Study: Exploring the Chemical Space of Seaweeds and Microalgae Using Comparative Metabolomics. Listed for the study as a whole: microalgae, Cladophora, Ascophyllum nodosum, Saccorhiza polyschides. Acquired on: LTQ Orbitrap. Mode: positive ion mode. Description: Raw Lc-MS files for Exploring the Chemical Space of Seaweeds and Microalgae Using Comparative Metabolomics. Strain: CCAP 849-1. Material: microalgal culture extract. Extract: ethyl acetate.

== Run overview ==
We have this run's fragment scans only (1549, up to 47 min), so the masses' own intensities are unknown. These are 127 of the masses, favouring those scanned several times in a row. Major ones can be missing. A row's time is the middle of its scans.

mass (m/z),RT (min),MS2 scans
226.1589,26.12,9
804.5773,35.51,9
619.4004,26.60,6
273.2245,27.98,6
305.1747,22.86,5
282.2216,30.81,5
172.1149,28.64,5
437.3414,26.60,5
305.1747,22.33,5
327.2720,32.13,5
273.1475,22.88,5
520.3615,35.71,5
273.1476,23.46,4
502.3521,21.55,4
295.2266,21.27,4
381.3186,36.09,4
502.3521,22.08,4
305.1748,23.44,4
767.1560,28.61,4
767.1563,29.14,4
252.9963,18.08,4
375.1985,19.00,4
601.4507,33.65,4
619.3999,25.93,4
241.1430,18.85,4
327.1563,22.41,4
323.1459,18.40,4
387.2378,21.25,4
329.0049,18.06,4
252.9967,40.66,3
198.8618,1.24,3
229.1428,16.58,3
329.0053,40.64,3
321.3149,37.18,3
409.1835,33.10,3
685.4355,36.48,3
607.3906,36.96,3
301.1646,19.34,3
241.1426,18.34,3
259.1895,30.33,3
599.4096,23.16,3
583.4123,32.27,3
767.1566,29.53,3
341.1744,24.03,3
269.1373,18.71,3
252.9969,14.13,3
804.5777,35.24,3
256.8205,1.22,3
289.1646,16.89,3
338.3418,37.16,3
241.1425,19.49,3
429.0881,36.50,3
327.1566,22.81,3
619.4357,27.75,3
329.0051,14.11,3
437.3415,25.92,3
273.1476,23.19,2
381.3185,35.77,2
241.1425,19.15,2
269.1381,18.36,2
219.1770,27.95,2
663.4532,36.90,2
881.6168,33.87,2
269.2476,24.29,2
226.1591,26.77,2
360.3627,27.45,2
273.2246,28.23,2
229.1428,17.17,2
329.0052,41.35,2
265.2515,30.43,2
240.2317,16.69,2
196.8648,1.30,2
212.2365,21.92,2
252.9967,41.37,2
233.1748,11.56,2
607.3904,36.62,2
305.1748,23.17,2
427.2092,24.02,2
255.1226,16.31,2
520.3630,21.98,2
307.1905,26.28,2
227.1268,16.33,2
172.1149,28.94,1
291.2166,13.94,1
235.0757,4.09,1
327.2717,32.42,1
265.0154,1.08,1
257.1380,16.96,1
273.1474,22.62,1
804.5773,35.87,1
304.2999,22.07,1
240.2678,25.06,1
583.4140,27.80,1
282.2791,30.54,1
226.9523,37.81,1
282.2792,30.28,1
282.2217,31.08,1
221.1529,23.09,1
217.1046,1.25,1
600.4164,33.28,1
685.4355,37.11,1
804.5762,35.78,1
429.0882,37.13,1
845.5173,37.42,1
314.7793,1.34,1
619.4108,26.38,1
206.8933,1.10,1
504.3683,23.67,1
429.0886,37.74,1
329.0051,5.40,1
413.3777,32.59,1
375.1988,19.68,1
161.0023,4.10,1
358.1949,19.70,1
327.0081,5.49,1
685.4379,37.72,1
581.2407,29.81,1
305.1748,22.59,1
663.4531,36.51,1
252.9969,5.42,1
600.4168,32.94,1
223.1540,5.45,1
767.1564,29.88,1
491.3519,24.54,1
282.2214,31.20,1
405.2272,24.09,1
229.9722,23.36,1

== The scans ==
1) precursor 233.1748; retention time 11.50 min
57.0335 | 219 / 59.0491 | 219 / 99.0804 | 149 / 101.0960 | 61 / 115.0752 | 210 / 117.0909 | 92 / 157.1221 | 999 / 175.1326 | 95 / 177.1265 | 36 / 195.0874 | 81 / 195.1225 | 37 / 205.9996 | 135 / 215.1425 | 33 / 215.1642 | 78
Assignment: C12H25O4+; most likely C12H24O4 as [M+H]+. No structure assigned. Confidence 0.71.
Assigned peaks:
- 57.0335 C3H5O+ (C9H20O3 lost)
- 59.0491 C3H7O+ (C9H18O3 lost)
- 99.0804 C6H11O+ (C6H14O3 lost)
- 101.0960 C6H13O+ (C6H12O3 lost)
- 115.0752 C6H11O2+ (C6H14O2 lost)
- 117.0909 C6H13O2+ (C6H12O2 lost)
- 157.1221 C9H17O2+ (C3H8O2 lost)
- 175.1326 C9H19O3+ (C3H6O lost)
- 215.1642 C12H23O3+ (H2O lost)

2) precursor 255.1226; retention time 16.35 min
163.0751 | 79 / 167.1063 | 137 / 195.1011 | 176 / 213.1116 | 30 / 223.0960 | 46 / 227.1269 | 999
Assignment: C13H19O5+; most likely C13H18O5 as [M+H]+. No structure assigned. Confidence 0.75.
Assigned peaks:
- 163.0751 C10H11O2+ (C3H8O3 lost)
- 167.1063 C10H15O2+ (C3H4O3 lost)
- 223.0960 C12H15O4+ (CH4O lost)
- 227.1269 C12H19O4+ (CO lost)

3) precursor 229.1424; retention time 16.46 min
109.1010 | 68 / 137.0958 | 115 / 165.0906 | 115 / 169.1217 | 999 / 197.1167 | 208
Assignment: C12H21O4+; most likely C12H20O4 as [M+H]+. No structure assigned. Confidence 0.77.
Assigned peaks:
- 109.1010 C8H13+ (C4H8O4 lost)
- 137.0958 C9H13O+ (C3H8O3 lost)
- 165.0906 C10H13O2+
- 169.1217 C10H17O2+ (C2H4O2 lost)
- 197.1167 C11H17O3+ (CH4O lost)

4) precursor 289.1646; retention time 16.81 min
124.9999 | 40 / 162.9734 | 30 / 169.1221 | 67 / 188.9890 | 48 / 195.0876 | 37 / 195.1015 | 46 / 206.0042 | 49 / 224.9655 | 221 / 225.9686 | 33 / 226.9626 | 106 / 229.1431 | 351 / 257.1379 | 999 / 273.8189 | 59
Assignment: C14H25O6+; most likely C14H24O6 as [M+H]+. No structure assigned. Confidence 0.94.
Assigned peaks:
- 169.1221 C10H17O2+ (C4H8O4 lost)
- 229.1431 C12H21O4+ (C2H4O2 lost)
- 257.1379 C13H21O5+ (CH4O lost)

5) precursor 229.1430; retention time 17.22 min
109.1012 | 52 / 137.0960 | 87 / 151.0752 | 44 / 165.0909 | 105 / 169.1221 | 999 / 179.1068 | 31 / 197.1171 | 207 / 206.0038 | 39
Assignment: C12H21O4+; most likely C12H20O4 as [M+H]+. No structure assigned. Confidence 0.77.
Assigned peaks:
- 109.1012 C8H13+ (C4H8O4 lost)
- 137.0960 C9H13O+ (C3H8O3 lost)
- 151.0752 C9H11O2+
- 165.0909 C10H13O2+
- 169.1221 C10H17O2+ (C2H4O2 lost)
- 197.1171 C11H17O3+ (CH4O lost)

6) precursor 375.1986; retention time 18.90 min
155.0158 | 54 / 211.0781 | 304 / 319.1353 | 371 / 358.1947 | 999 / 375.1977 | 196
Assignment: C22H31O3S+; most likely C22H30O3S as [M+H]+. No structure assigned.

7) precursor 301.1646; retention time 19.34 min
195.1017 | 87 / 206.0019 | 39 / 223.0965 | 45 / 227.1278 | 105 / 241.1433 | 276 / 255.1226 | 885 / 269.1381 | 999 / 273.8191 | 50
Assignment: C15H25O6+; most likely C15H24O6 as [M+H]+. No structure assigned. Confidence 0.87.
Assigned peaks:
- 223.0965 C12H15O4+
- 227.1278 C12H19O4+ (C3H6O2 lost)
- 241.1433 C13H21O4+ (C2H4O2 lost)
- 255.1226 C13H19O5+ (C2H6O lost)
- 269.1381 C14H21O5+ (CH4O lost)

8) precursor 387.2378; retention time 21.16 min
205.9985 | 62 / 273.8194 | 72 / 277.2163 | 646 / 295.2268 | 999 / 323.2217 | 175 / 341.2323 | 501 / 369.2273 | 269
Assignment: C20H35O7+; most likely C20H34O7 as [M+H]+. No structure assigned. Confidence 0.92.
Assigned peaks:
- 277.2163 C18H29O2+ (C2H6O5 lost)
- 295.2268 C18H31O3+ (C2H4O4 lost)
- 323.2217 C19H31O4+ (CH2O2 + H2O lost)
- 341.2323 C19H33O5+ (CH2O2 lost)
- 369.2273 C20H33O6+ (H2O lost)

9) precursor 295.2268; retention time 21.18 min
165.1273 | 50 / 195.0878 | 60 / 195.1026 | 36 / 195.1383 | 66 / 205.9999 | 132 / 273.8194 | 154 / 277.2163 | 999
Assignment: C18H31O3+; most likely C18H30O3 as [M+H]+. No structure assigned. Confidence 0.99.
Assigned peaks:
- 165.1273 C11H17O+ (C7H14O2 lost)
- 195.1383 C12H19O2+ (C6H12O lost)
- 277.2163 C18H29O2+ (H2O lost)

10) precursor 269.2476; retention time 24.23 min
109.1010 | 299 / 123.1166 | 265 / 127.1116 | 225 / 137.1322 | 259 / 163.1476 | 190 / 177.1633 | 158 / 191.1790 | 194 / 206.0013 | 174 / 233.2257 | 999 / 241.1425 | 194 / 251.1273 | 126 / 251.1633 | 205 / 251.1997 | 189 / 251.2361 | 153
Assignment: C17H33O2+; most likely C17H32O2 as [M+H]+. No structure assigned. Confidence 0.91.
Assigned peaks:
- 109.1010 C8H13+ (C9H20O2 lost)
- 123.1166 C9H15+ (C8H18O2 lost)
- 127.1116 C8H15O+ (C9H18O lost)
- 137.1322 C10H17+ (C7H16O2 lost)
- 191.1790 C14H23+
- 233.2257 C17H29+ (2 H2O lost)
- 251.2361 C17H31O+ (H2O lost)
Chance of each structure for C17H32O2 [M+H]+:
- CC1CC(C(C)(C)C2CCC(O)C(C)C2)CCC1O (0.07)
- CC(O)CC1C(C)(O)CCC2C(C)(C)CCCC21C (0.06)
- CCC1(O)CCC2C(C)(C)CCCC2(C)C1CCO (0.03)
- none of these (0.84)

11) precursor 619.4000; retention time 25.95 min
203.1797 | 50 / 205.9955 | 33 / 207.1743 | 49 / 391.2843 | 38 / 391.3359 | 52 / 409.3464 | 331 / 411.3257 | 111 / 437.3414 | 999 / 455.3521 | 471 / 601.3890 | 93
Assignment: C39H55O6+; most likely C39H54O6 as [M+H]+. No structure assigned. Confidence 0.92. Likely class: Prenol lipids.
Assigned peaks:
- 203.1797 C15H23+
- 207.1743 C14H23O+
- 391.3359 C29H43+
- 409.3464 C29H45O+
- 411.3257 C28H43O2+
- 437.3414 C30H45O2+ (C9H10O4 lost)
- 455.3521 C30H47O3+ (C9H8O3 lost)
- 601.3890 C39H53O5+ (H2O lost)
Chance of each structure for C39H54O6 [M+H]+:
- CC1CCC2(C(=O)O)CCC3(C)C(=CCC4C5(C)CC(O)C(OC(=O)C=Cc6ccc(O)cc6)C(C)(C)C5CCC43C)C2C1C (0.16)
- 3-O-cis-Coumaroylmaslinic acid, CC1(C)CCC2(C(=O)O)CCC3(C)C(=CCC4C5(C)CC(O)C(OC(=O)C=Cc6ccc(O)cc6)C(C)(C)C5CCC43C)C2C1 (0.10)
- coumaroylhederagenin, CC1(C)CCC2(C(=O)O)CCC3(C)C(=CCC4C5(C)CCC(O)C(C)(COC(=O)C=Cc6ccc(O)cc6)C5CCC43C)C2C1 (0.05)
- none of these (0.69)

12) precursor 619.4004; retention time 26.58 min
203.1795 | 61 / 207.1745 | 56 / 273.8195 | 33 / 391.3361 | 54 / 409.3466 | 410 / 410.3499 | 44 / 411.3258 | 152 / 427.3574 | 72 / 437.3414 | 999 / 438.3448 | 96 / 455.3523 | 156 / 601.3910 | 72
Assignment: C39H55O6+; most likely C39H54O6 as [M+H]+. No structure assigned. Confidence 0.92. Likely class: Prenol lipids.
Assigned peaks:
- 203.1795 C15H23+
- 207.1745 C14H23O+
- 391.3361 C29H43+
- 409.3466 C29H45O+
- 411.3258 C28H43O2+
- 427.3574 C29H47O2+ (C10H8O4 lost)
- 437.3414 C30H45O2+ (C9H10O4 lost)
- 455.3523 C30H47O3+ (C9H8O3 lost)
Chance of each structure for C39H54O6 [M+H]+:
- CC1CCC2(C(=O)O)CCC3(C)C(=CCC4C5(C)CC(O)C(OC(=O)C=Cc6ccc(O)cc6)C(C)(C)C5CCC43C)C2C1C (0.16)
- 3-O-cis-Coumaroylmaslinic acid, CC1(C)CCC2(C(=O)O)CCC3(C)C(=CCC4C5(C)CC(O)C(OC(=O)C=Cc6ccc(O)cc6)C(C)(C)C5CCC43C)C2C1 (0.10)
- coumaroylhederagenin, CC1(C)CCC2(C(=O)O)CCC3(C)C(=CCC4C5(C)CCC(O)C(C)(COC(=O)C=Cc6ccc(O)cc6)C5CCC43C)C2C1 (0.05)
- none of these (0.69)

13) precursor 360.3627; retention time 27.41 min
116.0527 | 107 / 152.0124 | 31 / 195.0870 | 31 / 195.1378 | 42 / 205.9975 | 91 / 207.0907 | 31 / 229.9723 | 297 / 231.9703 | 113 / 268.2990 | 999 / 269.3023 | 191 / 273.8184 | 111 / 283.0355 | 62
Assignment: [M]+ of C25H46N; probably Cetalkonium, CCCCCCCCCCCCCCCC[N+](C)(C)Cc1ccccc1 or a near isomer. Confidence 0.80. Likely class: Benzene and substituted derivatives.
Assigned peaks:
- 268.2990 C18H38N+ (C7H8 lost)

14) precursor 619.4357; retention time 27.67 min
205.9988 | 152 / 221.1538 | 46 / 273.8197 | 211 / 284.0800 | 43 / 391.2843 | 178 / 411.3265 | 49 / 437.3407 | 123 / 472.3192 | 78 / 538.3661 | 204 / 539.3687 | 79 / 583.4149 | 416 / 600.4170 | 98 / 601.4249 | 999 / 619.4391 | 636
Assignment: C40H59O5+; most likely C40H58O5 as [M+H]+. No structure assigned. Confidence 0.74.
Assigned peaks:
- 221.1538 C14H21O2+
- 391.2843 C24H39O4+
- 411.3265 C28H43O2+
- 437.3407 C30H45O2+ (C10H14O3 lost)
- 538.3661 C34H50O5+•
- 583.4149 C40H55O3+ (2 H2O lost)
- 601.4249 C40H57O4+ (H2O lost)
- 619.4391 C40H59O5+ (precursor)

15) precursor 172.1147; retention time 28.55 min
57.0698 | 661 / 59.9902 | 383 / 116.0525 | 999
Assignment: C9H18NS+; most likely C9H17NS as [M+H]+. No structure assigned. Confidence 0.79.
Assigned peaks:
- 57.0698 C4H9+ (C5H9NS lost)
- 59.9902 CH2NS+ (C8H16 lost)
- 116.0525 C5H10NS+ (C4H8 lost)
Chance of each structure for C9H17NS [M+H]+:
- CC1=NC(CC(C)C)SC1C (0.13)
- none of these (0.87)

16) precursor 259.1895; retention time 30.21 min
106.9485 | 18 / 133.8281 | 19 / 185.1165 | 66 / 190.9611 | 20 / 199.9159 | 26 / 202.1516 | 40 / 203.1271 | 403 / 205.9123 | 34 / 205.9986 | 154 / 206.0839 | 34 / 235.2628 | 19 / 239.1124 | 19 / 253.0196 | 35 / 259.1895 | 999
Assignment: C14H27O4+; most likely C14H26O4 as [M+H]+. No structure assigned. A better scan would help confirm this. Confidence 0.77.
Assigned peaks:
- 185.1165 C10H17O3+ (C4H10O lost)
- 203.1271 C10H19O4+ (C4H8 lost)
- 259.1895 C14H27O4+ (precursor)
Chance of each structure for C14H26O4 [M+H]+:
- dibutyladipate, CCCCOC(=O)CCCCC(=O)OCCCC (0.07)
- Diisobutyl adipate, CC(C)COC(=O)CCCCC(=O)OCC(C)C (0.03)
- 10-butoxy-10-oxodecanoic acid, CCCCOC(=O)CCCCCCCCC(=O)O (in silico) (0.03)
- none of these (0.87)

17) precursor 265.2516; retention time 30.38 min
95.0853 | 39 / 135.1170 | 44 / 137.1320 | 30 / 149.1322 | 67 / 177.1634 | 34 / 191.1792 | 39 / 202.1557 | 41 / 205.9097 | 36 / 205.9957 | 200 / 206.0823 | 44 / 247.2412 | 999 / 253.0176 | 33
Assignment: C18H33O+; most likely C18H32O as [M+H]+. No structure assigned. Confidence 0.70.
Assigned peaks:
- 135.1170 C10H15+ (C8H18O lost)
- 149.1322 C11H17+ (C7H16O lost)
- 247.2412 C18H31+ (H2O lost)

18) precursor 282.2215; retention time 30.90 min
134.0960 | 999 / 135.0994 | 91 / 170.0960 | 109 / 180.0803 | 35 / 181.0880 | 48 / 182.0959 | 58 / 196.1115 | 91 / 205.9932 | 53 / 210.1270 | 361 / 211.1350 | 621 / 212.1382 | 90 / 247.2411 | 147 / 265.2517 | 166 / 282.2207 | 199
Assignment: C20H28N+; most likely C20H27N as [M+H]+. No structure assigned. Confidence 0.97.
Assigned peaks:
- 134.0960 C9H12N+ (C11H16 lost)
- 170.0960 C12H12N+ (C8H16 lost)
- 182.0959 C13H12N+ (C7H16 lost)
- 196.1115 C14H14N+ (C6H14 lost)
- 210.1270 C15H16N+ (C5H12 lost)
- 211.1350 C15H17N+•
- 282.2207 C20H28N+ (precursor)
Chance of each structure for C20H27N [M+H]+:
- N-phenyl-4-(2,4,4-trimethylpentan-2-yl)aniline, CC(C)(C)CC(C)(C)c1ccc(Nc2ccccc2)cc1 (0.32)
- DBDPA, CC(C)(C)c1ccc(Nc2ccc(C(C)(C)C)cc2)cc1 (0.04)
- none of these (0.64)

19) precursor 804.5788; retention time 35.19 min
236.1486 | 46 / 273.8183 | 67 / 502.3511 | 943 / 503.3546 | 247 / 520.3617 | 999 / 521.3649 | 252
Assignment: C50H78NO7+; most likely C50H77NO7 as [M+H]+. No structure assigned.

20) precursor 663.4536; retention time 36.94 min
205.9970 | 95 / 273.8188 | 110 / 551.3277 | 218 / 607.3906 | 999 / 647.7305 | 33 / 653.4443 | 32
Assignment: [M+H]+ of C42H63O4P, probably Tris(2,4-di-tert-butylphenyl)phosphate, CC(C)(C)c1ccc(OP(=O)(Oc2ccc(C(C)(C)C)cc2C(C)(C)C)Oc2ccc(C(C)(C)C)cc2C(C)(C)C)c(C(C)(C)C)c1. A better scan would help confirm this. Confidence 0.82.
Assigned peaks:
- 551.3277 C34H48O4P+ (C8H16 lost)
- 607.3906 C38H56O4P+ (C4H8 lost)
Chance of each structure for C42H63O4P [M+H]+:
- Tris(2,4-di-tert-butylphenyl)phosphate, CC(C)(C)c1ccc(OP(=O)(Oc2ccc(C(C)(C)C)cc2C(C)(C)C)Oc2ccc(C(C)(C)C)cc2C(C)(C)C)c(C(C)(C)C)c1 (0.82)
- none of these (0.18)

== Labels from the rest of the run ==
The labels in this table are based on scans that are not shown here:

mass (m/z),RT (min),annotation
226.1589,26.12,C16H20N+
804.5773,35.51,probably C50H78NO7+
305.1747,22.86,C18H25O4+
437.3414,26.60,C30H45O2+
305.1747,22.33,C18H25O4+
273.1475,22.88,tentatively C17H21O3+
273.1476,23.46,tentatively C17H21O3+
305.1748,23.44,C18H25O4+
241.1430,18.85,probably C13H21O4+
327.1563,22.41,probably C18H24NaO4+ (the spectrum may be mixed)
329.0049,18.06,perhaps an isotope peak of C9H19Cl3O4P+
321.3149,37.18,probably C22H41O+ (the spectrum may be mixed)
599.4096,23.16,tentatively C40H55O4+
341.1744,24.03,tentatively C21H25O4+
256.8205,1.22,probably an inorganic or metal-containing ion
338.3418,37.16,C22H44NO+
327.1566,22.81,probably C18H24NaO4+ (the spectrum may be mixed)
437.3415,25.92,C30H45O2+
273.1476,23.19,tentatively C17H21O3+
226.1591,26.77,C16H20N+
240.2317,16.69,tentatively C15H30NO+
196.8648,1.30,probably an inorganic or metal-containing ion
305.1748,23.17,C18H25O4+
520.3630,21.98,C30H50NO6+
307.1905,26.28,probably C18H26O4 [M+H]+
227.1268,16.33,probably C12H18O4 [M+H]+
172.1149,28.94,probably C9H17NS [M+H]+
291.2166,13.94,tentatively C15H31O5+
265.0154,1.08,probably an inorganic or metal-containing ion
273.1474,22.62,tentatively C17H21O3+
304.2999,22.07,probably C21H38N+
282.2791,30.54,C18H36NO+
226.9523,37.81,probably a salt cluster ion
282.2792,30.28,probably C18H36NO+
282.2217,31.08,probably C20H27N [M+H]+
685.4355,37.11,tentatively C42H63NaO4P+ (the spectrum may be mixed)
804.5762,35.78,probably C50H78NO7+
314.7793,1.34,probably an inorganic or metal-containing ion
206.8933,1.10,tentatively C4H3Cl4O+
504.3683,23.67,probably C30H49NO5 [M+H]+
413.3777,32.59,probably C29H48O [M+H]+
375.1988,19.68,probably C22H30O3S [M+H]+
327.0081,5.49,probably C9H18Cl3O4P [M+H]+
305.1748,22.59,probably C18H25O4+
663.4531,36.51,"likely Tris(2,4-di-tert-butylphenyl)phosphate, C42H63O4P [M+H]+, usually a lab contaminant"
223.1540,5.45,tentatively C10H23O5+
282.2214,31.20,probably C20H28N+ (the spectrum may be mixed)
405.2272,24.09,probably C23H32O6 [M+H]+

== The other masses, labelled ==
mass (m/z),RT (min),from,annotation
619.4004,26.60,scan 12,probably C39H54O6 [M+H]+
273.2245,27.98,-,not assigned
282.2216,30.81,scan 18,probably C20H27N [M+H]+
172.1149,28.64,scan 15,probably C9H17NS [M+H]+
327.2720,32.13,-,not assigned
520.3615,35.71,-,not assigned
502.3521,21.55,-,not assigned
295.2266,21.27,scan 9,probably C18H30O3 [M+H]+
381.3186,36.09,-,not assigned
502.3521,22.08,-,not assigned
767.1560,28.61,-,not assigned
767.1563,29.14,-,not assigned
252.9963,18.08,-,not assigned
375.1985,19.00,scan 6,probably C22H30O3S [M+H]+
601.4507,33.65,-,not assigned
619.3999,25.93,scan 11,probably C39H54O6 [M+H]+
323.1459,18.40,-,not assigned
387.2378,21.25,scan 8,probably C20H34O7 [M+H]+
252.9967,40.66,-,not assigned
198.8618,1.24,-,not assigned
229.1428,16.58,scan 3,probably C12H20O4 [M+H]+
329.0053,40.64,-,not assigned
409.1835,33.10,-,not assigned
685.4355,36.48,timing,"probably [M+Na]+ of the molecule that gives 663.4531 (likely Tris(2,4-di-tert-butylphenyl)phosphate), usually a lab contaminant"
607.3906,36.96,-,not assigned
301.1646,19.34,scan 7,probably C15H24O6 [M+H]+
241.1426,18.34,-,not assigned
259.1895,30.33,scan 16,probably C14H26O4 [M+H]+
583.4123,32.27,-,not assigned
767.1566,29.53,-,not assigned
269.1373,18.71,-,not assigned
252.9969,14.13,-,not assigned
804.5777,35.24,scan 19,probably C50H77NO7 [M+H]+
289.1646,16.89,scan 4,probably C14H24O6 [M+H]+
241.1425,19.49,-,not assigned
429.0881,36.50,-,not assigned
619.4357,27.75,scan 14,probably C40H58O5 [M+H]+
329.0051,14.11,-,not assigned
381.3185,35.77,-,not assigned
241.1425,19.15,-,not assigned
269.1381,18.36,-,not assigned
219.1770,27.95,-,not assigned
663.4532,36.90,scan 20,"likely Tris(2,4-di-tert-butylphenyl)phosphate, C42H63O4P [M+H]+, usually a lab contaminant"
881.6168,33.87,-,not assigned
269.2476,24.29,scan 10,probably C17H32O2 [M+H]+
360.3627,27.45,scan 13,"likely Cetalkonium or an isomer, C25H46N [M]+, usually a lab contaminant"
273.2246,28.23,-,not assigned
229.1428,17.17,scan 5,probably C12H20O4 [M+H]+
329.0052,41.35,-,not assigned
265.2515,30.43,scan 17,probably C18H32O [M+H]+
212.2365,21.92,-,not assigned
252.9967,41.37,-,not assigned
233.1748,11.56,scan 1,probably C12H24O4 [M+H]+
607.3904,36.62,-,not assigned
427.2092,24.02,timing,probably [M+Na]+ of the molecule that gives 405.2272 (C23H32O6)
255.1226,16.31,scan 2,probably C13H18O5 [M+H]+
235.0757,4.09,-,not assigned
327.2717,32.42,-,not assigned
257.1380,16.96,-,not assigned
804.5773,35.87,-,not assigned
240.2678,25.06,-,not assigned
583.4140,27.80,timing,probably [M+H-2H2O]+ of the molecule that gives 619.4357 (C40H58O5)
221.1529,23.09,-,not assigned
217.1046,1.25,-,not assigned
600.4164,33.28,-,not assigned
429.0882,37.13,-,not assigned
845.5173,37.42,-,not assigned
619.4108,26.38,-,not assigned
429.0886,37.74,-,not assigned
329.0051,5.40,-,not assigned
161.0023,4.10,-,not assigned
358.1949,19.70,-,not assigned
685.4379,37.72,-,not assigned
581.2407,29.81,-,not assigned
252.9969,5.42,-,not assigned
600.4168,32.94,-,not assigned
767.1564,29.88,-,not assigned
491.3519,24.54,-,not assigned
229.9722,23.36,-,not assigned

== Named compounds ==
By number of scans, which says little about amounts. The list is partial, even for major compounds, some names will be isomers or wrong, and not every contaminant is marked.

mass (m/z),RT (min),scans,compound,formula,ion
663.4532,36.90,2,"likely Tris(2,4-di-tert-butylphenyl)phosphate, usually a lab contaminant",C42H63O4P,[M+H]+
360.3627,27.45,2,"likely Cetalkonium or an isomer, usually a lab contaminant",C25H46N,[M]+